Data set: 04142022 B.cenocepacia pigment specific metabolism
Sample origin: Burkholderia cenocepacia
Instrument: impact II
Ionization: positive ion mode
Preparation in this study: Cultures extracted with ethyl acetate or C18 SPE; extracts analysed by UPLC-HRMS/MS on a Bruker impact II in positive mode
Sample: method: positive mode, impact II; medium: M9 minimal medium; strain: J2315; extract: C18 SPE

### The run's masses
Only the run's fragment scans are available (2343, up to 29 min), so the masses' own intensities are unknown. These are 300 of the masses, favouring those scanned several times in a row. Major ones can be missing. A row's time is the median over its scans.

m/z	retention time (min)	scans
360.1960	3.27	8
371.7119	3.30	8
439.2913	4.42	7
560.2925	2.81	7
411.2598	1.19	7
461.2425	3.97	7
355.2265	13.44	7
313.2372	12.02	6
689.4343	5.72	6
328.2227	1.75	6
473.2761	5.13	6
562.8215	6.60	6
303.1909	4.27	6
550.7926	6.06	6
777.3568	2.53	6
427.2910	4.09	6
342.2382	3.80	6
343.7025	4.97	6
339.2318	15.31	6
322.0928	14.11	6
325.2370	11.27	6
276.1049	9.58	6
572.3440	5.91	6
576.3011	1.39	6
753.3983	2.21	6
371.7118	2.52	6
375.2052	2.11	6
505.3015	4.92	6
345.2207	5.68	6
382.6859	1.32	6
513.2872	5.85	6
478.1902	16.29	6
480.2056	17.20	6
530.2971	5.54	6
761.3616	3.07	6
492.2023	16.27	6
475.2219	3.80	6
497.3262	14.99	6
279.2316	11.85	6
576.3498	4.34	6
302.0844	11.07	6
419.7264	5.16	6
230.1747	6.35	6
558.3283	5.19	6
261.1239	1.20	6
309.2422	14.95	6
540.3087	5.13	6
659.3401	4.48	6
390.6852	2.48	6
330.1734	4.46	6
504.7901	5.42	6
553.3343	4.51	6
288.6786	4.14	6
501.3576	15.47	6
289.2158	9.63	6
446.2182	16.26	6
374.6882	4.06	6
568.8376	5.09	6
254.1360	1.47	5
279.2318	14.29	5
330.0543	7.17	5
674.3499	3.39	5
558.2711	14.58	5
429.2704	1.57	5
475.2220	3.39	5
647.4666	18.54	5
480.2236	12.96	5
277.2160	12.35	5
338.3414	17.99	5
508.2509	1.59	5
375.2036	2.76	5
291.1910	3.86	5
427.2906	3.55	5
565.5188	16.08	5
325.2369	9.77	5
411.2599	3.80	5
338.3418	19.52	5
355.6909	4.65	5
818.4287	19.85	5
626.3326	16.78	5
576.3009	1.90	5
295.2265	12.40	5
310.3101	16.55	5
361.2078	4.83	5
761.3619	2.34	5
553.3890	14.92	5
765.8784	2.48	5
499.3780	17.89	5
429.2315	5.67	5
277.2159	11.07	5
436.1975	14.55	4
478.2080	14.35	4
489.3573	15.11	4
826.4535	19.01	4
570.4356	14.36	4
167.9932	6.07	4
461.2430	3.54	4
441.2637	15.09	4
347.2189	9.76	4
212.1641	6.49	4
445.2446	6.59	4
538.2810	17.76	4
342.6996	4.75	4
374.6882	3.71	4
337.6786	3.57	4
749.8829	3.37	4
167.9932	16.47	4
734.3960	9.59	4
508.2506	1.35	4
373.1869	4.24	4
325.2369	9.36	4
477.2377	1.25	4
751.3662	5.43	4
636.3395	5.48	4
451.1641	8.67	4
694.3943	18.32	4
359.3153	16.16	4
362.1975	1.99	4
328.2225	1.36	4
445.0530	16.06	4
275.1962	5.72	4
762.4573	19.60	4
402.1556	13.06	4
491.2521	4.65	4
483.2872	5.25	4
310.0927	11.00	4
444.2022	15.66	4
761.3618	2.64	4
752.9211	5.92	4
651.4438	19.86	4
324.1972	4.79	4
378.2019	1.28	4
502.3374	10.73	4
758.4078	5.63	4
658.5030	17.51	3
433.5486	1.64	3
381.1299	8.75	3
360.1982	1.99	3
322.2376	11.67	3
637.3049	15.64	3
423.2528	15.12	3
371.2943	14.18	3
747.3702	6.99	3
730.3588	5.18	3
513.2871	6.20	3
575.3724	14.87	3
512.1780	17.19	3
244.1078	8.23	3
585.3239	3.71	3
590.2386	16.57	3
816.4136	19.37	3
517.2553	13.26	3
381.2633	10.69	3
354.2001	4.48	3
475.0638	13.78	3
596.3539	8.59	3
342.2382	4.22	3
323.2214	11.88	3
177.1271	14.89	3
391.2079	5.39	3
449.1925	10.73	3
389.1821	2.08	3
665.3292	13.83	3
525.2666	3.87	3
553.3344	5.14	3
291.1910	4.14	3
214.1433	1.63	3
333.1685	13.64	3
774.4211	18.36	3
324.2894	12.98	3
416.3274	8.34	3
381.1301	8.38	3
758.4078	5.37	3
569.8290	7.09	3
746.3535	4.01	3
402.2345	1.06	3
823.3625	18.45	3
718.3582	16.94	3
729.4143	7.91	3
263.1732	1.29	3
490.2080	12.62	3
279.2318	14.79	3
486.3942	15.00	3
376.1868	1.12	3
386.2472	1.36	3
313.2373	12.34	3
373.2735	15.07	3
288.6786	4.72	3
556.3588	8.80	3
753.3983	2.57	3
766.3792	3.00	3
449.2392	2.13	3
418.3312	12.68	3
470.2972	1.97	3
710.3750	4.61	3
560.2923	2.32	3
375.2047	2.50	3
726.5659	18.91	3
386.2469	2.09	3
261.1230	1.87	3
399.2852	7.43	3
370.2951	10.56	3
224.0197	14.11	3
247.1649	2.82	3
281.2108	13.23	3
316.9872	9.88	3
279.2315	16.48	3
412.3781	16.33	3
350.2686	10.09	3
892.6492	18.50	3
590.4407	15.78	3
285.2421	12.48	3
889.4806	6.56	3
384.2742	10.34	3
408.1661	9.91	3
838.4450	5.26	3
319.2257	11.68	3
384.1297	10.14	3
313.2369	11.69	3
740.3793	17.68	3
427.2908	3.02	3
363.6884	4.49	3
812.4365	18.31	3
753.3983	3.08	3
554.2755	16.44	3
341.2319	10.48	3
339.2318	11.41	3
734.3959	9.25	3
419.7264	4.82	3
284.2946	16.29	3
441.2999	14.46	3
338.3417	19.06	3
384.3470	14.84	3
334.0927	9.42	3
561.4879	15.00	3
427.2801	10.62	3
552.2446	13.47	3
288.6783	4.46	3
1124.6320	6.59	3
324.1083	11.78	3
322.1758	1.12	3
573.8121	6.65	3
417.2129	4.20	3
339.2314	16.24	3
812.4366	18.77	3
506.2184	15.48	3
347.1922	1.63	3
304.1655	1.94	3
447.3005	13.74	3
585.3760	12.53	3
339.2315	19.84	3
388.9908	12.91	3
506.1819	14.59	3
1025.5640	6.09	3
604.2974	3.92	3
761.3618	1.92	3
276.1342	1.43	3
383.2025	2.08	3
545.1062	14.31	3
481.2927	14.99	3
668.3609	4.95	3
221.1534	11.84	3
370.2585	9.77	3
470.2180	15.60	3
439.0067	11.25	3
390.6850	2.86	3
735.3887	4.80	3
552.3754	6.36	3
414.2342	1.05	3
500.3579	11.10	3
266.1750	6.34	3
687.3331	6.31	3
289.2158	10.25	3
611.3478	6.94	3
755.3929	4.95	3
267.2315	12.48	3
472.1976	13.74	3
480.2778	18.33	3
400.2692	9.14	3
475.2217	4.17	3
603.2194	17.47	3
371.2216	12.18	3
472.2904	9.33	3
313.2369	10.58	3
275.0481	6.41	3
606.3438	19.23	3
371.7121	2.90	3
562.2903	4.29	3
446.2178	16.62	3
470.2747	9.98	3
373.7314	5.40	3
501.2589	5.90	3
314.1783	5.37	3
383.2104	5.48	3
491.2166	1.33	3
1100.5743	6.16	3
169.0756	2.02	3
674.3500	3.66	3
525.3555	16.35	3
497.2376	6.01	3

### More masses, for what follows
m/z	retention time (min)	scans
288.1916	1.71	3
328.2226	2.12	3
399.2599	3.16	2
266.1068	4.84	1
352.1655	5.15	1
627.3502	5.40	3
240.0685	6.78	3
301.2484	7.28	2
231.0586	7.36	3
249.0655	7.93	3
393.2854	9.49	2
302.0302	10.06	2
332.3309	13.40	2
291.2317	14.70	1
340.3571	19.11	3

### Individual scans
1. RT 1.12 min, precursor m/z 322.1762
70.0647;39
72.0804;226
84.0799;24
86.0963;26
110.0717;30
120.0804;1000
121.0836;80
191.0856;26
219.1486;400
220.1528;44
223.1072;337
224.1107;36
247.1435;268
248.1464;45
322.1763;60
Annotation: [M+H]+ of C16H23N3O4; probably Val-Phe-Gly, CC(C)C(N)C(=O)NC(Cc1ccccc1)C(=O)NCC(=O)O or a near isomer. Class: Polypeptides.
Peaks:
  m/z 72.0804 C4H10N+
  m/z 120.0804 C8H10N+
  m/z 219.1486 C13H19N2O+
  m/z 223.1072 C11H15N2O3+ loss of C5H9NO
  m/z 247.1435 C14H19N2O2+ loss of C2H5NO2
  m/z 322.1763 C16H24N3O4+ precursor

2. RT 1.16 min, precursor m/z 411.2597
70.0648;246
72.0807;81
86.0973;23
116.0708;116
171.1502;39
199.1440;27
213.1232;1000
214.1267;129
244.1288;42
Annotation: [M+H]+ of C20H34N4O5; probably CC(C)C(N)C(=O)NC(C(=O)N1CCCC1C(=O)N1CCCC1C(=O)O)C(C)C or a near isomer. Class: Polypeptides.
Peaks:
  m/z 70.0648 C4H8N+
  m/z 72.0807 C4H10N+
  m/z 116.0708 C5H10NO2+
  m/z 213.1232 C10H17N2O3+
  m/z 244.1288 C10H18N3O4+

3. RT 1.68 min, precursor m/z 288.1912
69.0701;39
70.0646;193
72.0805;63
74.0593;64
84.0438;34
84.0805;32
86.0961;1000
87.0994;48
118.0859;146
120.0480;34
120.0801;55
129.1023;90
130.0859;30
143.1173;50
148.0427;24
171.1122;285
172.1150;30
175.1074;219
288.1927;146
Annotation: [M+H]+ of C13H25N3O4; a weak lead is Ile-Gly-Val, CCC(C)C(N)C(=O)NCC(=O)NC(C(=O)O)C(C)C or something close to it. Class: Polypeptides.
Peaks:
  m/z 70.0646 C4H8N+
  m/z 72.0805 C4H10N+
  m/z 74.0593 C3H8NO+
  m/z 86.0961 C5H12N+
  m/z 118.0859 C5H12NO2+
  m/z 120.0801 C8H10N+
  m/z 129.1023 C6H13N2O+
  m/z 143.1173 C7H15N2O+
  m/z 171.1122 C8H15N2O2+
  m/z 175.1074 C7H15N2O3+
  m/z 288.1927 C13H26N3O4+ precursor

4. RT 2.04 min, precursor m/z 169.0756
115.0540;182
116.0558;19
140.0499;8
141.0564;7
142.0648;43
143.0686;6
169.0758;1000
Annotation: [M+H]+ of C11H8N2; best candidate, uncertain: Norharman, c1ccc2c(c1)[nH]c1cnccc12. Class: Indoles and derivatives.
Peaks:
  m/z 115.0540 C9H7+ loss of C2H2N2
  m/z 140.0499 C10H6N+ loss of CH3N
  m/z 142.0648 C10H8N+ loss of HCN
  m/z 169.0758 C11H9N2+ precursor
Chance of each structure for C11H8N2 [M+H]+:
  Norharman, c1ccc2c(c1)[nH]c1cnccc12: 0.58
  5-Carboline, c1ccc2c(c1)[nH]c1ccncc12: 0.05
  none of these: 0.37

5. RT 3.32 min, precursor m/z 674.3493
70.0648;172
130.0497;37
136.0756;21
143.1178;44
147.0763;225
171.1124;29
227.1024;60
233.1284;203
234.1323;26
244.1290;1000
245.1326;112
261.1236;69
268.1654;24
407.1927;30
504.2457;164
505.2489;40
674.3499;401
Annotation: [M+H]+ of C32H47N7O9; a weak lead is CC(N)C(=O)NC(C(=O)N1CCCC1C(=O)NC(Cc1ccc(O)cc1)C(=O)N1CCCC1C(=O)NC(CCC(N)=O)C(=O)O)C(C)C or something close to it.
Peaks:
  m/z 70.0648 C4H8N+
  m/z 143.1178 C7H15N2O+
  m/z 147.0763 C5H11N2O3+
  m/z 227.1024 C10H15N2O4+
  m/z 233.1284 C13H17N2O2+
  m/z 261.1236 C14H17N2O3+
  m/z 674.3499 C32H48N7O9+ precursor

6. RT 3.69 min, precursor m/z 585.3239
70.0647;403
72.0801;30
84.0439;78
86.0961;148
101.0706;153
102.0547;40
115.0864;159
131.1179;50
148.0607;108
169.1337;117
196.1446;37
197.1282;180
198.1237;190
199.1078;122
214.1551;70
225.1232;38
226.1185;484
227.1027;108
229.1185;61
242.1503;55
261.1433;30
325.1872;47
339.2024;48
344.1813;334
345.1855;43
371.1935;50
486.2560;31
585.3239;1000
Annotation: [M+H]+ of C26H44N6O9; a weak lead is CC(C)CC(NC(=O)C(CCC(N)=O)NC(=O)C1CCCN1C(=O)C(N)C(C)C)C(=O)NC(CCC(=O)O)C(=O)O or something close to it. Class: Polypeptides.
Peaks:
  m/z 70.0647 C4H8N+
  m/z 72.0801 C4H10N+
  m/z 84.0439 C4H6NO+
  m/z 86.0961 C5H12N+
  m/z 101.0706 C4H9N2O+
  m/z 102.0547 C4H8NO2+
  m/z 115.0864 C5H11N2O+
  m/z 131.1179 C6H15N2O+
  m/z 169.1337 C9H17N2O+
  m/z 196.1446 C10H18N3O+
  m/z 197.1282 C10H17N2O2+
  m/z 198.1237 C9H16N3O2+
  m/z 199.1078 C9H15N2O3+
  m/z 214.1551 C10H20N3O2+
  m/z 225.1232 C11H17N2O3+
  m/z 226.1185 C10H16N3O3+
  m/z 261.1433 C11H21N2O5+
  m/z 325.1872 C15H25N4O4+
  m/z 339.2024 C16H27N4O4+
  m/z 344.1813 C15H26N3O6+
  m/z 371.1935 C18H29NO7+•
  m/z 585.3239 C26H45N6O9+ precursor
Chance of each structure for C26H44N6O9 [M+H]+:
  CC(C)CC(NC(=O)C(CCC(N)=O)NC(=O)C1CCCN1C(=O)C(N)C(C)C)C(=O)NC(CCC(=O)O)C(=O)O: 0.14
  none of these: 0.86

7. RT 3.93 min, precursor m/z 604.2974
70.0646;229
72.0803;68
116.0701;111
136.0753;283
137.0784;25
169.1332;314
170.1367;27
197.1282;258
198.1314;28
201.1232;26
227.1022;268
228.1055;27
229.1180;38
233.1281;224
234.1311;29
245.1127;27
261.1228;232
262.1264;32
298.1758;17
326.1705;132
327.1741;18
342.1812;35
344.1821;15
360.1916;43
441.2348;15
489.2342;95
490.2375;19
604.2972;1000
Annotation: [M+H]+ of C29H41N5O9; probably beta-casochemotide-1, CC(C)C(NC(=O)C1CCCN1C(=O)C(N)Cc1ccc(O)cc1)C(=O)NC(CCC(=O)O)C(=O)N1CCCC1C(=O)O or a near isomer. Class: Polypeptides.
Peaks:
  m/z 70.0646 C4H8N+
  m/z 72.0803 C4H10N+
  m/z 116.0701 C5H10NO2+
  m/z 136.0753 C8H10NO+
  m/z 169.1332 C9H17N2O+
  m/z 197.1282 C10H17N2O2+
  m/z 201.1232 C9H17N2O3+
  m/z 227.1022 C10H15N2O4+
  m/z 229.1180 C10H17N2O4+
  m/z 233.1281 C13H17N2O2+
  m/z 245.1127 C10H17N2O5+
  m/z 261.1228 C14H17N2O3+
  m/z 298.1758 C14H24N3O4+
  m/z 326.1705 C15H24N3O5+
  m/z 342.1812 C19H24N3O3+
  m/z 360.1916 C19H26N3O4+
  m/z 489.2342 C24H33N4O7+
  m/z 604.2972 C29H42N5O9+ precursor

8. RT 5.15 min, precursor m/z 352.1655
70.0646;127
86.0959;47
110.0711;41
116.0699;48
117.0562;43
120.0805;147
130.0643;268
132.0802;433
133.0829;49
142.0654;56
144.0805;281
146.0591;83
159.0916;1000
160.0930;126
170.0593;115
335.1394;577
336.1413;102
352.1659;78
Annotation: [M+H]+, C20H21N3O3, C(=O)(NC(Cc1ccccc1)C(=O)O)C(N)Cc1c[nH]c2ccccc12, Trp-Phe [level 2]. Belongs to Organic acids and derivatives > Carboxylic acids and derivatives.
Peaks:
  m/z 120.0805 C8H10N+ phenylalanine immonium
  m/z 130.0643 C9H8N+ indolylmethyl (quinolinium)
  m/z 132.0802 C9H10N+
  m/z 142.0654 C10H8N+
  m/z 144.0805 C10H10N+
  m/z 146.0591 C9H8NO+
  m/z 159.0916 C10H11N2+ tryptophan immonium
  m/z 170.0593 C11H8NO+
  m/z 335.1394 C20H19N2O3+ loss of NH3
  m/z 352.1659 C20H22N3O3+ precursor

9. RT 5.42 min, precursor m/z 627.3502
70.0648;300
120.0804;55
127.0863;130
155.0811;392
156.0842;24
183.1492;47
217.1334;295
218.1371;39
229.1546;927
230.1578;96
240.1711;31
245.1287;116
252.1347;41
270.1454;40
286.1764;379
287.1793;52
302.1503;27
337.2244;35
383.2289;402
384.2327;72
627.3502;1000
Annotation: [M+H]+ of C32H46N6O7; probably Isoleucine, L-prolyl-phenylalanyl-prolylglycyl-prolyl-, CCC(C)C(NC(=O)C1CCCN1C(=O)CNC(=O)C1CCCN1C(=O)C(Cc1ccccc1)NC(=O)C1CCCN1)C(=O)O or a near isomer. Class: Polypeptides.
Peaks:
  m/z 70.0648 C4H8N+
  m/z 120.0804 C8H10N+
  m/z 127.0863 C6H11N2O+
  m/z 155.0811 C7H11N2O2+
  m/z 183.1492 C10H19N2O+
  m/z 217.1334 C13H17N2O+
  m/z 229.1546 C11H21N2O3+
  m/z 245.1287 C14H17N2O2+
  m/z 286.1764 C13H24N3O4+
  m/z 383.2289 C18H31N4O5+
  m/z 627.3502 C32H47N6O7+ precursor

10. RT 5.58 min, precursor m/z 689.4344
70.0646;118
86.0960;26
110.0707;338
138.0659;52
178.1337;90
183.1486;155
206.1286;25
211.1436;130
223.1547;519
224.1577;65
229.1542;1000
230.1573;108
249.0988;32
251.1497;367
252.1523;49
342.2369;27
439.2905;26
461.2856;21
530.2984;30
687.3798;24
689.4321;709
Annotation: [M+H]+ of C34H56N8O7; a weak lead is CC(C)CC(NC(=O)C1CCCN1C(=O)C(CC(C)C)NC(=O)C1CCCN1C(=O)C(CC(C)C)NC(=O)C(N)Cc1cnc[nH]1)C(=O)O or something close to it.
Peaks:
  m/z 70.0646 C4H8N+
  m/z 110.0707 C5H8N3+
  m/z 138.0659 C6H8N3O+
  m/z 178.1337 C10H16N3+
  m/z 183.1486 C10H19N2O+
  m/z 211.1436 C11H19N2O2+
  m/z 223.1547 C11H19N4O+
  m/z 229.1542 C11H21N2O3+
  m/z 251.1497 C12H19N4O2+
  m/z 689.4321 C34H57N8O7+ precursor
Chance of each structure for C34H56N8O7 [M+H]+:
  CC(C)CC(NC(=O)C1CCCN1C(=O)C(CC(C)C)NC(=O)C1CCCN1C(=O)C(CC(C)C)NC(=O)C(N)Cc1cnc[nH]1)C(=O)O: 0.31
  CC(C)CC(N)C(=O)NC(Cc1cnc[nH]1)C(=O)NC(CC(C)C)C(=O)N1CCCC1C(=O)NC(CC(C)C)C(=O)N1CCCC1C(=O)O: 0.04
  none of these: 0.65

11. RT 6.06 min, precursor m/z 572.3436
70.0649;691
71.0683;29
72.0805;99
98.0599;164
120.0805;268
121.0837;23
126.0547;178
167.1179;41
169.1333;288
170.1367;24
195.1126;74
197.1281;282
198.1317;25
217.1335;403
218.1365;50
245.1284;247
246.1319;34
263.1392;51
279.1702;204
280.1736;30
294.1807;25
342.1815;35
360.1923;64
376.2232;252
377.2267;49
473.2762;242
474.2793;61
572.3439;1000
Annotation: [M+H]+ of C30H45N5O6; a weak lead is CC(C)CC(NC(=O)C(Cc1ccccc1)NC(=O)C1CCCN1C(=O)C1CCCN1C(=O)C(N)C(C)C)C(=O)O or something close to it. Class: Polypeptides.
Peaks:
  m/z 70.0649 C4H8N+
  m/z 72.0805 C4H10N+
  m/z 98.0599 C5H8NO+
  m/z 120.0805 C8H10N+
  m/z 126.0547 C6H8NO2+
  m/z 167.1179 C9H15N2O+
  m/z 169.1333 C9H17N2O+
  m/z 195.1126 C10H15N2O2+
  m/z 197.1281 C10H17N2O2+
  m/z 217.1335 C13H17N2O+
  m/z 245.1284 C14H17N2O2+
  m/z 263.1392 C14H19N2O3+
  m/z 279.1702 C15H23N2O3+
  m/z 376.2232 C20H30N3O4+
  m/z 572.3439 C30H46N5O6+ precursor

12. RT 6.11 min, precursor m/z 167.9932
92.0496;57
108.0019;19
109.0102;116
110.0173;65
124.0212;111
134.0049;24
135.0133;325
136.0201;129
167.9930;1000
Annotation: Neutral formula C7H5NS2 ([M+H]+); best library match 2-Mercaptobenzothiazole, SMILES s1c(S)nc2ccccc12. Compound class: Organoheterocyclic compounds / Benzothiazoles.
Peaks:
  m/z 92.0496 C6H6N+ loss of CS2
  m/z 109.0102 C6H5S+ loss of CHNS
  m/z 110.0173 C6H6S+•
  m/z 124.0212 C6H6NS+ loss of CS
  m/z 135.0133 C7H5NS+•
  m/z 167.9930 C7H6NS2+ precursor

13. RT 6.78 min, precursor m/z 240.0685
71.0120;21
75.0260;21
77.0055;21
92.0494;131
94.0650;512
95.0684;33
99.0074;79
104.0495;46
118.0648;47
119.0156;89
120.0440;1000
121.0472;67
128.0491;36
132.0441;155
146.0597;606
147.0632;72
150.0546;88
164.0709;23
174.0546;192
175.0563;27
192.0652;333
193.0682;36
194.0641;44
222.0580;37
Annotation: [M+H]+ of C11H13NO3S; best candidate, uncertain: Thiobutacin, CSC(CC(=O)c1ccccc1N)C(=O)O.
Peaks:
  m/z 92.0494 C6H6N+
  m/z 94.0650 C6H8N+
  m/z 99.0074 C4H3O3+
  m/z 104.0495 C7H6N+
  m/z 118.0648 C8H8N+
  m/z 119.0156 C4H7O2S+
  m/z 120.0440 C7H6NO+
  m/z 132.0441 C8H6NO+
  m/z 146.0597 C9H8NO+ loss of C2H6O2S
  m/z 150.0546 C8H8NO2+ loss of C3H6OS
  m/z 174.0546 C10H8NO2+
  m/z 192.0652 C10H10NO3+ loss of CH4S
Chance of each structure for C11H13NO3S [M+H]+:
  Thiobutacin, CSC(CC(=O)c1ccccc1N)C(=O)O: 0.69
  4-anilino-2-methylsulfanyl-4-oxobutanoic acid, CSC(CC(=O)Nc1ccccc1)C(=O)O: 0.06
  none of these: 0.25

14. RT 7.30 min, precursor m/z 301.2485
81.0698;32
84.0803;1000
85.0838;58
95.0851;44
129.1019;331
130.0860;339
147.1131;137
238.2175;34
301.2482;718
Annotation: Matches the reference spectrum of Lys-C10:0. Formula C16H32N2O3, ion [M+H]+, structure CCCCCCCCCC(=O)NC(CCCCN)C(=O)O. The isomer C10:0 N-Acyl Lysine (CCCCCCCCCC(=O)NCCCCC(N)C(=O)O) fits about as well.
Peaks:
  m/z 81.0698 C6H9+
  m/z 84.0803 C5H10N+
  m/z 95.0851 C7H11+
  m/z 129.1019 C6H13N2O+
  m/z 130.0860 C6H12NO2+
  m/z 147.1131 C6H15N2O2+
  m/z 301.2482 C16H33N2O3+ precursor

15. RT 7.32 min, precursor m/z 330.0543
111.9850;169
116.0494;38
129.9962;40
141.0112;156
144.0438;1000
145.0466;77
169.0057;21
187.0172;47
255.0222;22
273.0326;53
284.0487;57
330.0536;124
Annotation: Likely Indolokine A3, O=C(O)CNC(=O)c1csc(C(=O)c2c[nH]c3ccccc23)n1 (C15H11N3O4S, [M+H]+). Class: Carboxylic acids and derivatives.
Peaks:
  m/z 111.9850 C4H2NOS+
  m/z 129.9962 C4H4NO2S+
  m/z 141.0112 C5H5N2OS+
  m/z 144.0438 C9H6NO+
  m/z 273.0326 C13H9N2O3S+ loss of C2H3NO
  m/z 284.0487 C14H10N3O2S+ loss of CH2O2
  m/z 330.0536 C15H12N3O4S+ precursor
Chance of each structure for C15H11N3O4S [M+H]+:
  Indolokine A3, O=C(O)CNC(=O)c1csc(C(=O)c2c[nH]c3ccccc23)n1: 0.79
  none of these: 0.21

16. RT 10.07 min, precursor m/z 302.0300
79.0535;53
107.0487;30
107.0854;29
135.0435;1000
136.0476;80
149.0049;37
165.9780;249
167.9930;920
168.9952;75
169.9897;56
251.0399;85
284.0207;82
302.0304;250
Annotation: [M+H]+ of C15H11NO2S2; best candidate, uncertain: 2-(1,3-benzothiazol-2-ylsulfanyl)-2-phenylacetic acid, O=C(O)C(Sc1nc2ccccc2s1)c1ccccc1.
Peaks:
  m/z 79.0535 C6H7+
  m/z 135.0435 C8H7O2+
  m/z 165.9780 C7H4NS2+
  m/z 167.9930 C7H6NS2+
  m/z 302.0304 C15H12NO2S2+ precursor
Chance of each structure for C15H11NO2S2 [M+H]+:
  2-(1,3-benzothiazol-2-ylsulfanyl)-2-phenylacetic acid, O=C(O)C(Sc1nc2ccccc2s1)c1ccccc1: 0.61
  none of these: 0.39

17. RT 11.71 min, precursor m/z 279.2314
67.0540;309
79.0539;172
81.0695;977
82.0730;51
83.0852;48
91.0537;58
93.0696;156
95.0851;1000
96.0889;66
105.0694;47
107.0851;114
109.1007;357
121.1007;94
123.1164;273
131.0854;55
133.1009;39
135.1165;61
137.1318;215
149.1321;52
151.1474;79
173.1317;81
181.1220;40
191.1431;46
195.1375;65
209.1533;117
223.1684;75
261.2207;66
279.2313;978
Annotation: [M+H]+ of FA 18:3, C18H30O2; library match, given at the level the spectrum supports.
Peaks:
  m/z 67.0540 C5H7+
  m/z 79.0539 C6H7+
  m/z 81.0695 C6H9+
  m/z 83.0852 C6H11+
  m/z 91.0537 C7H7+
  m/z 93.0696 C7H9+
  m/z 95.0851 C7H11+
  m/z 105.0694 C8H9+
  m/z 107.0851 C8H11+
  m/z 109.1007 C8H13+
  m/z 121.1007 C9H13+
  m/z 123.1164 C9H15+
  m/z 131.0854 C10H11+
  m/z 133.1009 C10H13+
  m/z 135.1165 C10H15+
  m/z 137.1318 C10H17+
  m/z 149.1321 C11H17+
  m/z 151.1474 C11H19+
  m/z 181.1220 C11H17O2+ loss of C7H14
  m/z 191.1431 C13H19O+ loss of C5H12O
  m/z 195.1375 C12H19O2+ loss of C6H12
  m/z 209.1533 C13H21O2+ loss of C5H10
  m/z 223.1684 C14H23O2+ loss of C4H8
  m/z 261.2207 C18H29O+ loss of H2O
  m/z 279.2313 C18H31O2+ precursor

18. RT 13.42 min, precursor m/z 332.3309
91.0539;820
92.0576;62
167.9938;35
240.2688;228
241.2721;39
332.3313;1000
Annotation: Benzyl-dimethyl-tetradecylammonium, CCCCCCCCCCCCCC[N+](C)(C)Cc1ccccc1 or a close isomer (C23H42N, [M]+). Class: Benzene and substituted derivatives.
Peaks:
  m/z 91.0539 C7H7+
  m/z 240.2688 C16H34N+ loss of C7H8
  m/z 332.3313 C23H42N+ precursor

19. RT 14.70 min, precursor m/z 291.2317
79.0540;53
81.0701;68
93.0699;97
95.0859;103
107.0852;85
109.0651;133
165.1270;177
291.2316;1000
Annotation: [M+H]+ of C19H30O2; best candidate, uncertain: androst-5-en-3beta,17beta-diol, CC12CCC(O)CC1=CCC1C2CCC2(C)C(O)CCC12.
Peaks:
  m/z 79.0540 C6H7+
  m/z 81.0701 C6H9+
  m/z 93.0699 C7H9+
  m/z 95.0859 C7H11+
  m/z 107.0852 C8H11+
  m/z 109.0651 C7H9O+
  m/z 165.1270 C11H17O+
  m/z 291.2316 C19H31O2+ precursor
Chance of each structure for C19H30O2 [M+H]+:
  androst-5-en-3beta,17beta-diol, CC12CCC(O)CC1=CCC1C2CCC2(C)C(O)CCC12: 0.53
  4-Androstenediol, CC12CCC(O)C=C1CCC1C2CCC2(C)C(O)CCC12: 0.24
  CC12CCC(O)CC1=CCC1C2CCC2(C)CCCC12O: 0.05
  none of these: 0.18

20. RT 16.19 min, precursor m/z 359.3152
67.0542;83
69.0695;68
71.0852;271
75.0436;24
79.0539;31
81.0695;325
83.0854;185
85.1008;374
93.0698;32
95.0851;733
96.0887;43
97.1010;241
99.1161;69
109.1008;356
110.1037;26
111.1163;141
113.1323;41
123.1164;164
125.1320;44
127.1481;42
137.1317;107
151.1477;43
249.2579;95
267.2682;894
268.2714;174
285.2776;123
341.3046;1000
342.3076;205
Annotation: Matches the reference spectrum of MG 18:0: C21H42O4, ion [M+H]+. Belongs to monoacylglycerol.
Peaks:
  m/z 67.0542 C5H7+
  m/z 69.0695 C5H9+
  m/z 71.0852 C5H11+
  m/z 75.0436 C3H7O2+
  m/z 81.0695 C6H9+
  m/z 83.0854 C6H11+
  m/z 85.1008 C6H13+
  m/z 95.0851 C7H11+
  m/z 97.1010 C7H13+
  m/z 99.1161 C7H15+
  m/z 109.1008 C8H13+
  m/z 111.1163 C8H15+
  m/z 123.1164 C9H15+
  m/z 125.1320 C9H17+
  m/z 137.1317 C10H17+
  m/z 151.1477 C11H19+
  m/z 249.2579 C18H33+
  m/z 267.2682 C18H35O+ loss of C3H8O3
  m/z 285.2776 C18H37O2+ loss of C3H6O2
  m/z 341.3046 C21H41O3+ loss of H2O

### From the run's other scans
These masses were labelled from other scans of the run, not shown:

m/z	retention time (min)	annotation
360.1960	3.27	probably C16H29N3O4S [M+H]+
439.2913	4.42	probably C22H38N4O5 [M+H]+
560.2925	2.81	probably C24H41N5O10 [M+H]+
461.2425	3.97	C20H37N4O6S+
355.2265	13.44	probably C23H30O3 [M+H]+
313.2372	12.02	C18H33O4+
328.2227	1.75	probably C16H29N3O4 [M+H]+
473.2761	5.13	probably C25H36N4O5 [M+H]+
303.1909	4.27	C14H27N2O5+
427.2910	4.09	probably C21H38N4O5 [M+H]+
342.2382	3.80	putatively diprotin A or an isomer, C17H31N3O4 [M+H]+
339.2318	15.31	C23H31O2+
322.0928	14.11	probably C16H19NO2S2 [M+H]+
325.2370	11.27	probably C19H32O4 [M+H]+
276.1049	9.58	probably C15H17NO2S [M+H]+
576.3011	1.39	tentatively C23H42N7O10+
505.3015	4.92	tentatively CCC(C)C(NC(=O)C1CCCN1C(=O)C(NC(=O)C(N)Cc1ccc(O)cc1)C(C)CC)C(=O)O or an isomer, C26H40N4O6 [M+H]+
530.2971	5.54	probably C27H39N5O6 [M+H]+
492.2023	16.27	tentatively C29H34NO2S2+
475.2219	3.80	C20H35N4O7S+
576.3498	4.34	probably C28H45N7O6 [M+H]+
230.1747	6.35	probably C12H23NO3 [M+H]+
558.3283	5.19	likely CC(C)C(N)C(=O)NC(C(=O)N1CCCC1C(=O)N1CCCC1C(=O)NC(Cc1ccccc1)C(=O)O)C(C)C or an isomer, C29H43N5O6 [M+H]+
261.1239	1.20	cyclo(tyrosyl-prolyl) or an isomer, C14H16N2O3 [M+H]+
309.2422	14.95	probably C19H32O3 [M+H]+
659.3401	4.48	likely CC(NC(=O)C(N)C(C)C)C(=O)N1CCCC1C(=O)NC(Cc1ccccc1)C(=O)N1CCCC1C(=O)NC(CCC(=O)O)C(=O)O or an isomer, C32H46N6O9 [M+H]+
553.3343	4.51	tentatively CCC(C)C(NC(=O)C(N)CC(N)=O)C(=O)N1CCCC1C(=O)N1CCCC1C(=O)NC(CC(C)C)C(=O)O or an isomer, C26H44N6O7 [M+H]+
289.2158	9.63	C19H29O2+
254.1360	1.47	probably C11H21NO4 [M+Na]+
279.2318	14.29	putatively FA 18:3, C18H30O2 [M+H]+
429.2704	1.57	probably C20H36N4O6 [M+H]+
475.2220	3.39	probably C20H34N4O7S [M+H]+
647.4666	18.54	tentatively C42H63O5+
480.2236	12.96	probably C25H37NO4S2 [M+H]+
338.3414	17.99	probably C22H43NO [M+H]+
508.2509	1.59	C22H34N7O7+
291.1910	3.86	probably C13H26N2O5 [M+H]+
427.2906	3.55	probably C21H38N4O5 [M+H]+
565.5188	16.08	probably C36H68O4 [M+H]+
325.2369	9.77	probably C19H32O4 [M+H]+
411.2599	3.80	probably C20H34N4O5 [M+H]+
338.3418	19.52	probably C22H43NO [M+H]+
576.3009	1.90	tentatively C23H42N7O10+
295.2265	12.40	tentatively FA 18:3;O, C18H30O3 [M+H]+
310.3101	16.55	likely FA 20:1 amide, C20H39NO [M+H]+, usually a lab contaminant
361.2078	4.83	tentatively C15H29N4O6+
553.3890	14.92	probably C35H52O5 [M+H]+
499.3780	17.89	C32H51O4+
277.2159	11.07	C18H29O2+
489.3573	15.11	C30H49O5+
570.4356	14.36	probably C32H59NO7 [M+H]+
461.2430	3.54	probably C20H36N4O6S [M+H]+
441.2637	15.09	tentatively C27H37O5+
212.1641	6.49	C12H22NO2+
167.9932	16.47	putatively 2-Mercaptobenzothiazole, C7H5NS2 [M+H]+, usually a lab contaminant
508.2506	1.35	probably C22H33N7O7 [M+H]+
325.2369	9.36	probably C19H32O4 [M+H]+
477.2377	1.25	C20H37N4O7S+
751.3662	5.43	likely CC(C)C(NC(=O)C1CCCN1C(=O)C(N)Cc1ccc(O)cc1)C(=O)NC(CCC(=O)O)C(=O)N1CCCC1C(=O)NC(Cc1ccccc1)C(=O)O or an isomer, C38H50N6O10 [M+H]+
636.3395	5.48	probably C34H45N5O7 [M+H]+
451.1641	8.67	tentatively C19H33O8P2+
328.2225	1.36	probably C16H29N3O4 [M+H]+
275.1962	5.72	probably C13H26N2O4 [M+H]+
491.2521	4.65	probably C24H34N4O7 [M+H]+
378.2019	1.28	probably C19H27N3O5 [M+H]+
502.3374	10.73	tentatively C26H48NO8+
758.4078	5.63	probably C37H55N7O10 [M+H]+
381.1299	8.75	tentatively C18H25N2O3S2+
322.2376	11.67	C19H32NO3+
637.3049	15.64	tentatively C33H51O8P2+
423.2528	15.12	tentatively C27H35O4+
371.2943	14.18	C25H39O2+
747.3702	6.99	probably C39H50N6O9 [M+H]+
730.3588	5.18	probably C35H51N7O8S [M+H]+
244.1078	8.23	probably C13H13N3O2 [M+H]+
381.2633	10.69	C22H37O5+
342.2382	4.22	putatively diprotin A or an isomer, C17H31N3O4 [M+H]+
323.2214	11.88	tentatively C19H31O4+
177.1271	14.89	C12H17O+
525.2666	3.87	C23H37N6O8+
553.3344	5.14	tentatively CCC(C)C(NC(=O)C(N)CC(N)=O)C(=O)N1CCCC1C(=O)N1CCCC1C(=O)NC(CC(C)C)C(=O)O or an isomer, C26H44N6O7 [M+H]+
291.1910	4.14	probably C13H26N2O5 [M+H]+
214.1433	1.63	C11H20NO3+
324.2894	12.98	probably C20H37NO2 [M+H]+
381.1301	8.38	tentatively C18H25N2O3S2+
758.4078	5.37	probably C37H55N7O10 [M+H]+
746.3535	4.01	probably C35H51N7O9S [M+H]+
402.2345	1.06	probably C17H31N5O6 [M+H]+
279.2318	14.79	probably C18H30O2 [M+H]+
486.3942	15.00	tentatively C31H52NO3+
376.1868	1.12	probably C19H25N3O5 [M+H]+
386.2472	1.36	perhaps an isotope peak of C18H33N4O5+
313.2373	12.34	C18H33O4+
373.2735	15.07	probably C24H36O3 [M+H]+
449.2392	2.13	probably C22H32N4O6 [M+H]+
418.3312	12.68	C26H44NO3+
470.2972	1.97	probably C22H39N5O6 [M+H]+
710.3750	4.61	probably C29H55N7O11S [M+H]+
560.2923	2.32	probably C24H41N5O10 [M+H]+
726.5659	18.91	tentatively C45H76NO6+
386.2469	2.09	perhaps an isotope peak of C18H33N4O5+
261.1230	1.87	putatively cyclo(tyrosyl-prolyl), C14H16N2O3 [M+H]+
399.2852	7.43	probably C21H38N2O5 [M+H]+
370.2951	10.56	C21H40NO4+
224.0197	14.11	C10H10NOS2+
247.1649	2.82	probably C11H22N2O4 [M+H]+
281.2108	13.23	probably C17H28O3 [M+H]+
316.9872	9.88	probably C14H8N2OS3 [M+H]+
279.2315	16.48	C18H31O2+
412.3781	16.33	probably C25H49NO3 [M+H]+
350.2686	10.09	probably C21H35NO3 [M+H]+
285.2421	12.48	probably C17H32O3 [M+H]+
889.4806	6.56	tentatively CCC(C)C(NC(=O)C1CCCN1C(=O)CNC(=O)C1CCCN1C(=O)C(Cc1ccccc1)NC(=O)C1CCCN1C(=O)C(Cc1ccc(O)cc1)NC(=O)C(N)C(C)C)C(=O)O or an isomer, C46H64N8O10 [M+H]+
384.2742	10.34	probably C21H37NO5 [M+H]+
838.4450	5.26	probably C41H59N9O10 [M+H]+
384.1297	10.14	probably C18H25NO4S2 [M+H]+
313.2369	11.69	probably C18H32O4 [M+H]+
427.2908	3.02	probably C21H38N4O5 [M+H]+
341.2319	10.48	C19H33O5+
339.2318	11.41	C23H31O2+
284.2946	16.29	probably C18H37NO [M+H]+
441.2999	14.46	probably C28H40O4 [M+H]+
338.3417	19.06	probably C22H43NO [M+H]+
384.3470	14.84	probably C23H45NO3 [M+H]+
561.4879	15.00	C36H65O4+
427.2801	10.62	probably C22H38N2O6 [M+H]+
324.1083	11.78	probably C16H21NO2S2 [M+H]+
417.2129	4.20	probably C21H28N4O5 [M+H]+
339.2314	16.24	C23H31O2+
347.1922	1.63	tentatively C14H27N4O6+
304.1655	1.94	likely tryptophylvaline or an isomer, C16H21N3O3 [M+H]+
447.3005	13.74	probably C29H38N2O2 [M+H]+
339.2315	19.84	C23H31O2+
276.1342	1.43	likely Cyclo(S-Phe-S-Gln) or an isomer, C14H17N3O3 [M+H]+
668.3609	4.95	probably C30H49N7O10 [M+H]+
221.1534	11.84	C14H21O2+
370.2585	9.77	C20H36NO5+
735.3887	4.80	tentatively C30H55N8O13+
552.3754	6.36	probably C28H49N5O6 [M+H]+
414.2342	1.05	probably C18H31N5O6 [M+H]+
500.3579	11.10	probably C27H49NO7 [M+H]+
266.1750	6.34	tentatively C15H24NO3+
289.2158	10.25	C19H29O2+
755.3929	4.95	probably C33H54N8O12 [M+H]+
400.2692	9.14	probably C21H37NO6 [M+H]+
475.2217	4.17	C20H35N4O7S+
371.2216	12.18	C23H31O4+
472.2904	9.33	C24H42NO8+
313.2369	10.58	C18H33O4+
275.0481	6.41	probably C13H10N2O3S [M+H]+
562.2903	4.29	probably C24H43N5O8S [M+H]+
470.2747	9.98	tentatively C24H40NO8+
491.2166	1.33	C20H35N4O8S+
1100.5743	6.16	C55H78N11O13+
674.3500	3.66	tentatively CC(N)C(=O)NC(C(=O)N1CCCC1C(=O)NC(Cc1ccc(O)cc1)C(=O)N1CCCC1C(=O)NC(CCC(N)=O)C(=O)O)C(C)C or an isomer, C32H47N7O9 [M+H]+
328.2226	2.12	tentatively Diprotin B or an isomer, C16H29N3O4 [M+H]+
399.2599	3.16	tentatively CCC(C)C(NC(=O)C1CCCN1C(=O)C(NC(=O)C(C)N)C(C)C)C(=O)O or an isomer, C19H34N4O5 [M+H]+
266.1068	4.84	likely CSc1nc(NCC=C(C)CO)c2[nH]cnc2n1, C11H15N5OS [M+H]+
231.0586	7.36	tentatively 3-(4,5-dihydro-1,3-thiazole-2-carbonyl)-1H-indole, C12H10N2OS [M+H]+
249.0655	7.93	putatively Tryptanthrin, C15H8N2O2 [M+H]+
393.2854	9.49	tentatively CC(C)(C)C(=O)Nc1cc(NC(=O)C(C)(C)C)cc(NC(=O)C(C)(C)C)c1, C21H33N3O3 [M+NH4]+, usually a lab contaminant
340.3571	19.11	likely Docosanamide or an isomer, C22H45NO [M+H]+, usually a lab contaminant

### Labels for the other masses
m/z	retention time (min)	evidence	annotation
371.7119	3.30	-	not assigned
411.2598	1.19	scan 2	likely CC(C)C(N)C(=O)NC(C(=O)N1CCCC1C(=O)N1CCCC1C(=O)O)C(C)C or an isomer, C20H34N4O5 [M+H]+
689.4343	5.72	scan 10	tentatively CC(C)CC(NC(=O)C1CCCN1C(=O)C(CC(C)C)NC(=O)C1CCCN1C(=O)C(CC(C)C)NC(=O)C(N)Cc1cnc[nH]1)C(=O)O or an isomer, C34H56N8O7 [M+H]+
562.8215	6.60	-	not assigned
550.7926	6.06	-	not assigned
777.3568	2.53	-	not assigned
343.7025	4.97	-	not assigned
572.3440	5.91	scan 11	tentatively CC(C)CC(NC(=O)C(Cc1ccccc1)NC(=O)C1CCCN1C(=O)C1CCCN1C(=O)C(N)C(C)C)C(=O)O or an isomer, C30H45N5O6 [M+H]+
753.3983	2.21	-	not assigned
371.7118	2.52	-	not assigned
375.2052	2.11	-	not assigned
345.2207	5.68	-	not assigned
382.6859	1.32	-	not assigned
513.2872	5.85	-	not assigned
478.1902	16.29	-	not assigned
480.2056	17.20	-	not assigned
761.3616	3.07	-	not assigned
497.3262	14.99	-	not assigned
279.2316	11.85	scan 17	putatively FA 18:3, C18H30O2 [M+H]+
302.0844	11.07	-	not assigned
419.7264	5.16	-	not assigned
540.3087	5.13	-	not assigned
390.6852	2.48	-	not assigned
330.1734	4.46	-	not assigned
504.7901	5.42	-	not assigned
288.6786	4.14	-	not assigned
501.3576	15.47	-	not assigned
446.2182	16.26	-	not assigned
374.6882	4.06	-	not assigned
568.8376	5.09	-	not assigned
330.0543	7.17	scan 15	likely Indolokine A3, C15H11N3O4S [M+H]+
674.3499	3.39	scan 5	tentatively CC(N)C(=O)NC(C(=O)N1CCCC1C(=O)NC(Cc1ccc(O)cc1)C(=O)N1CCCC1C(=O)NC(CCC(N)=O)C(=O)O)C(C)C or an isomer, C32H47N7O9 [M+H]+
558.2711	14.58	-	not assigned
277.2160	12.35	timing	probably [M+H-H2O]+ of the molecule that gives 295.2265 (tentatively FA 18:3;O)
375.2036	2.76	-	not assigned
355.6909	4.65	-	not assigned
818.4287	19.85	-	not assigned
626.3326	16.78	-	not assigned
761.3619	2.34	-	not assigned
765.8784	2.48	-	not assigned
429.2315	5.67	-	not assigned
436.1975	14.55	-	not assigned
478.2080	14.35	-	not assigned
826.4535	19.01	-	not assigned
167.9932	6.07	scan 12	putatively 2-Mercaptobenzothiazole, C7H5NS2 [M+H]+, usually a lab contaminant
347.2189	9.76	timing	probably [M+Na]+ of the molecule that gives 325.2369 (C19H32O4)
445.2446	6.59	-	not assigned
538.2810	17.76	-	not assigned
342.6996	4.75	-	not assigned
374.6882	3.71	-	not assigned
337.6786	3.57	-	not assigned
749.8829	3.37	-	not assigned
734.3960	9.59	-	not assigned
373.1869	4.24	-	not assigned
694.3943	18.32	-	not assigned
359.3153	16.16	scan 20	putatively MG 18:0, C21H42O4 [M+H]+
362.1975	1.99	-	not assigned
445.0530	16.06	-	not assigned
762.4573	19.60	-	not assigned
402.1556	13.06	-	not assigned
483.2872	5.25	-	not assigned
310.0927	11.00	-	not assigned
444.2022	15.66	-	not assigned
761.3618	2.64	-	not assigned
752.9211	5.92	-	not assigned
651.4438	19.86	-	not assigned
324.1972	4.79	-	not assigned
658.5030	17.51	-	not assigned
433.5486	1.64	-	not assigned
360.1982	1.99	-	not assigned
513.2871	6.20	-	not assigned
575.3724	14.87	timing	probably [M+Na]+ of the molecule that gives 553.3890 (C35H52O5)
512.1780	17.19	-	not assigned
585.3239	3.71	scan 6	tentatively CC(C)CC(NC(=O)C(CCC(N)=O)NC(=O)C1CCCN1C(=O)C(N)C(C)C)C(=O)NC(CCC(=O)O)C(=O)O or an isomer, C26H44N6O9 [M+H]+
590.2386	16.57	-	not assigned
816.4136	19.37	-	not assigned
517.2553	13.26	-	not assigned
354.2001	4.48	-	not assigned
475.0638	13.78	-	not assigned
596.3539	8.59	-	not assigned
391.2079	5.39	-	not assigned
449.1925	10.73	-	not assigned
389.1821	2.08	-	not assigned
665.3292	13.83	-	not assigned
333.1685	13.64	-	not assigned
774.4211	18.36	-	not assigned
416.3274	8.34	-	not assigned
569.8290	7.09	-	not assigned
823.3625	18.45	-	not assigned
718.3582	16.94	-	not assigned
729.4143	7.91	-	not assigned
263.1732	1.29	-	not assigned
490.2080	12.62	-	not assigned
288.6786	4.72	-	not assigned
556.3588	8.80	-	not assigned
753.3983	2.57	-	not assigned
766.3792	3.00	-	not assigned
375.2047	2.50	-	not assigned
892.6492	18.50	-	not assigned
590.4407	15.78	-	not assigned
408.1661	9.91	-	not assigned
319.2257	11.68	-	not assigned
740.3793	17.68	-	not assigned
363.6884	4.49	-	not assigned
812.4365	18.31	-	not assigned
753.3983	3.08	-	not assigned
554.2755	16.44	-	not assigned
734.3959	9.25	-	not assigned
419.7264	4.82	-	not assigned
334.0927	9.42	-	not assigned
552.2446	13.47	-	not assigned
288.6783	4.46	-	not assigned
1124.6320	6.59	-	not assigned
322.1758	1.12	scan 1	likely Val-Phe-Gly or an isomer, C16H23N3O4 [M+H]+
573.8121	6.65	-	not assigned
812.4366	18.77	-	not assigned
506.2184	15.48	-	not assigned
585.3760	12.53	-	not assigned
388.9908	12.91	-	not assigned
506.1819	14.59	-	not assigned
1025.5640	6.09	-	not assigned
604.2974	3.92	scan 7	likely beta-casochemotide-1 or an isomer, C29H41N5O9 [M+H]+
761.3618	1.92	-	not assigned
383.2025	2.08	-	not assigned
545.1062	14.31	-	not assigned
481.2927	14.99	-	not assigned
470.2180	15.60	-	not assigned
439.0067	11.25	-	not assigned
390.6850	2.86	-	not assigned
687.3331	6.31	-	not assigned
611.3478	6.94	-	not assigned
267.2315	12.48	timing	probably [M+H-H2O]+ of the molecule that gives 285.2421 (C17H32O3)
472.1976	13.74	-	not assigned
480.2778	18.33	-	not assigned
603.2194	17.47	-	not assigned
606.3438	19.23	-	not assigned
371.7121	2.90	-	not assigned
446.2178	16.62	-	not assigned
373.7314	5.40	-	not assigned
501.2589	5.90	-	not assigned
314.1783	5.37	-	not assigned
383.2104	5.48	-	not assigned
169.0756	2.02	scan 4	tentatively Norharman, C11H8N2 [M+H]+
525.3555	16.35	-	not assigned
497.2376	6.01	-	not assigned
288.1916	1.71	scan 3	tentatively Ile-Gly-Val or an isomer, C13H25N3O4 [M+H]+
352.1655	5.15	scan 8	putatively Trp-Phe, C20H21N3O3 [M+H]+
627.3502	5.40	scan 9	likely Isoleucine, L-prolyl-phenylalanyl-prolylglycyl-prolyl- or an isomer, C32H46N6O7 [M+H]+
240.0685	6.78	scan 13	tentatively Thiobutacin, C11H13NO3S [M+H]+
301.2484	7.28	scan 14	putatively Lys-C10:0 or an isomer, C16H32N2O3 [M+H]+
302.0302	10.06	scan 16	tentatively 2-(1,3-benzothiazol-2-ylsulfanyl)-2-phenylacetic acid, C15H11NO2S2 [M+H]+
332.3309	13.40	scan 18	Benzyl-dimethyl-tetradecylammonium or an isomer, C23H42N [M]+, usually a lab contaminant
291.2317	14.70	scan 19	tentatively androst-5-en-3beta,17beta-diol, C19H30O2 [M+H]+

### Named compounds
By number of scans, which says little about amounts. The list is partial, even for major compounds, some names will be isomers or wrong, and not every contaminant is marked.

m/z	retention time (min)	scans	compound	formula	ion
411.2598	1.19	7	likely CC(C)C(N)C(=O)NC(C(=O)N1CCCC1C(=O)N1CCCC1C(=O)O)C(C)C or an isomer	C20H34N4O5	[M+H]+
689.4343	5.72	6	tentatively CC(C)CC(NC(=O)C1CCCN1C(=O)C(CC(C)C)NC(=O)C1CCCN1C(=O)C(CC(C)C)NC(=O)C(N)Cc1cnc[nH]1)C(=O)O or an isomer	C34H56N8O7	[M+H]+
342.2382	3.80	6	putatively diprotin A or an isomer	C17H31N3O4	[M+H]+
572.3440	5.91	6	tentatively CC(C)CC(NC(=O)C(Cc1ccccc1)NC(=O)C1CCCN1C(=O)C1CCCN1C(=O)C(N)C(C)C)C(=O)O or an isomer	C30H45N5O6	[M+H]+
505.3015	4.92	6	tentatively CCC(C)C(NC(=O)C1CCCN1C(=O)C(NC(=O)C(N)Cc1ccc(O)cc1)C(C)CC)C(=O)O or an isomer	C26H40N4O6	[M+H]+
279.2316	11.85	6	putatively FA 18:3	C18H30O2	[M+H]+
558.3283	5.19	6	likely CC(C)C(N)C(=O)NC(C(=O)N1CCCC1C(=O)N1CCCC1C(=O)NC(Cc1ccccc1)C(=O)O)C(C)C or an isomer	C29H43N5O6	[M+H]+
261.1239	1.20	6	cyclo(tyrosyl-prolyl) or an isomer	C14H16N2O3	[M+H]+
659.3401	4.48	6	likely CC(NC(=O)C(N)C(C)C)C(=O)N1CCCC1C(=O)NC(Cc1ccccc1)C(=O)N1CCCC1C(=O)NC(CCC(=O)O)C(=O)O or an isomer	C32H46N6O9	[M+H]+
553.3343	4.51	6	tentatively CCC(C)C(NC(=O)C(N)CC(N)=O)C(=O)N1CCCC1C(=O)N1CCCC1C(=O)NC(CC(C)C)C(=O)O or an isomer	C26H44N6O7	[M+H]+
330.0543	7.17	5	likely Indolokine A3	C15H11N3O4S	[M+H]+
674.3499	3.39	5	tentatively CC(N)C(=O)NC(C(=O)N1CCCC1C(=O)NC(Cc1ccc(O)cc1)C(=O)N1CCCC1C(=O)NC(CCC(N)=O)C(=O)O)C(C)C or an isomer	C32H47N7O9	[M+H]+
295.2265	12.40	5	tentatively FA 18:3;O	C18H30O3	[M+H]+
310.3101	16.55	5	likely FA 20:1 amide, usually a lab contaminant	C20H39NO	[M+H]+
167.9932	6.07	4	putatively 2-Mercaptobenzothiazole, usually a lab contaminant	C7H5NS2	[M+H]+
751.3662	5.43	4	likely CC(C)C(NC(=O)C1CCCN1C(=O)C(N)Cc1ccc(O)cc1)C(=O)NC(CCC(=O)O)C(=O)N1CCCC1C(=O)NC(Cc1ccccc1)C(=O)O or an isomer	C38H50N6O10	[M+H]+
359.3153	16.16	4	putatively MG 18:0	C21H42O4	[M+H]+
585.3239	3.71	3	tentatively CC(C)CC(NC(=O)C(CCC(N)=O)NC(=O)C1CCCN1C(=O)C(N)C(C)C)C(=O)NC(CCC(=O)O)C(=O)O or an isomer	C26H44N6O9	[M+H]+
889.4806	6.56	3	tentatively CCC(C)C(NC(=O)C1CCCN1C(=O)CNC(=O)C1CCCN1C(=O)C(Cc1ccccc1)NC(=O)C1CCCN1C(=O)C(Cc1ccc(O)cc1)NC(=O)C(N)C(C)C)C(=O)O or an isomer	C46H64N8O10	[M+H]+
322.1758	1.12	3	likely Val-Phe-Gly or an isomer	C16H23N3O4	[M+H]+
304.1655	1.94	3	likely tryptophylvaline or an isomer	C16H21N3O3	[M+H]+
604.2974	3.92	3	likely beta-casochemotide-1 or an isomer	C29H41N5O9	[M+H]+
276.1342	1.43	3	likely Cyclo(S-Phe-S-Gln) or an isomer	C14H17N3O3	[M+H]+
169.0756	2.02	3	tentatively Norharman	C11H8N2	[M+H]+
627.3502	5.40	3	likely Isoleucine, L-prolyl-phenylalanyl-prolylglycyl-prolyl- or an isomer	C32H46N6O7	[M+H]+
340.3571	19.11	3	likely Docosanamide or an isomer, usually a lab contaminant	C22H45NO	[M+H]+
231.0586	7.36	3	tentatively 3-(4,5-dihydro-1,3-thiazole-2-carbonyl)-1H-indole	C12H10N2OS	[M+H]+
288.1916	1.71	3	tentatively Ile-Gly-Val or an isomer	C13H25N3O4	[M+H]+
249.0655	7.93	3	putatively Tryptanthrin	C15H8N2O2	[M+H]+
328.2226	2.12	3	tentatively Diprotin B or an isomer	C16H29N3O4	[M+H]+
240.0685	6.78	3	tentatively Thiobutacin	C11H13NO3S	[M+H]+
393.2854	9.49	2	tentatively CC(C)(C)C(=O)Nc1cc(NC(=O)C(C)(C)C)cc(NC(=O)C(C)(C)C)c1, usually a lab contaminant	C21H33N3O3	[M+NH4]+
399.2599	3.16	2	tentatively CCC(C)C(NC(=O)C1CCCN1C(=O)C(NC(=O)C(C)N)C(C)C)C(=O)O or an isomer	C19H34N4O5	[M+H]+
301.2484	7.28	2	putatively Lys-C10:0 or an isomer	C16H32N2O3	[M+H]+
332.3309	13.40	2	Benzyl-dimethyl-tetradecylammonium or an isomer, usually a lab contaminant	C23H42N	[M]+
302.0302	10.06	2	tentatively 2-(1,3-benzothiazol-2-ylsulfanyl)-2-phenylacetic acid	C15H11NO2S2	[M+H]+
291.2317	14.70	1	tentatively androst-5-en-3beta,17beta-diol	C19H30O2	[M+H]+
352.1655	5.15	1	putatively Trp-Phe	C20H21N3O3	[M+H]+
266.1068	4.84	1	likely CSc1nc(NCC=C(C)CO)c2[nH]cnc2n1	C11H15N5OS	[M+H]+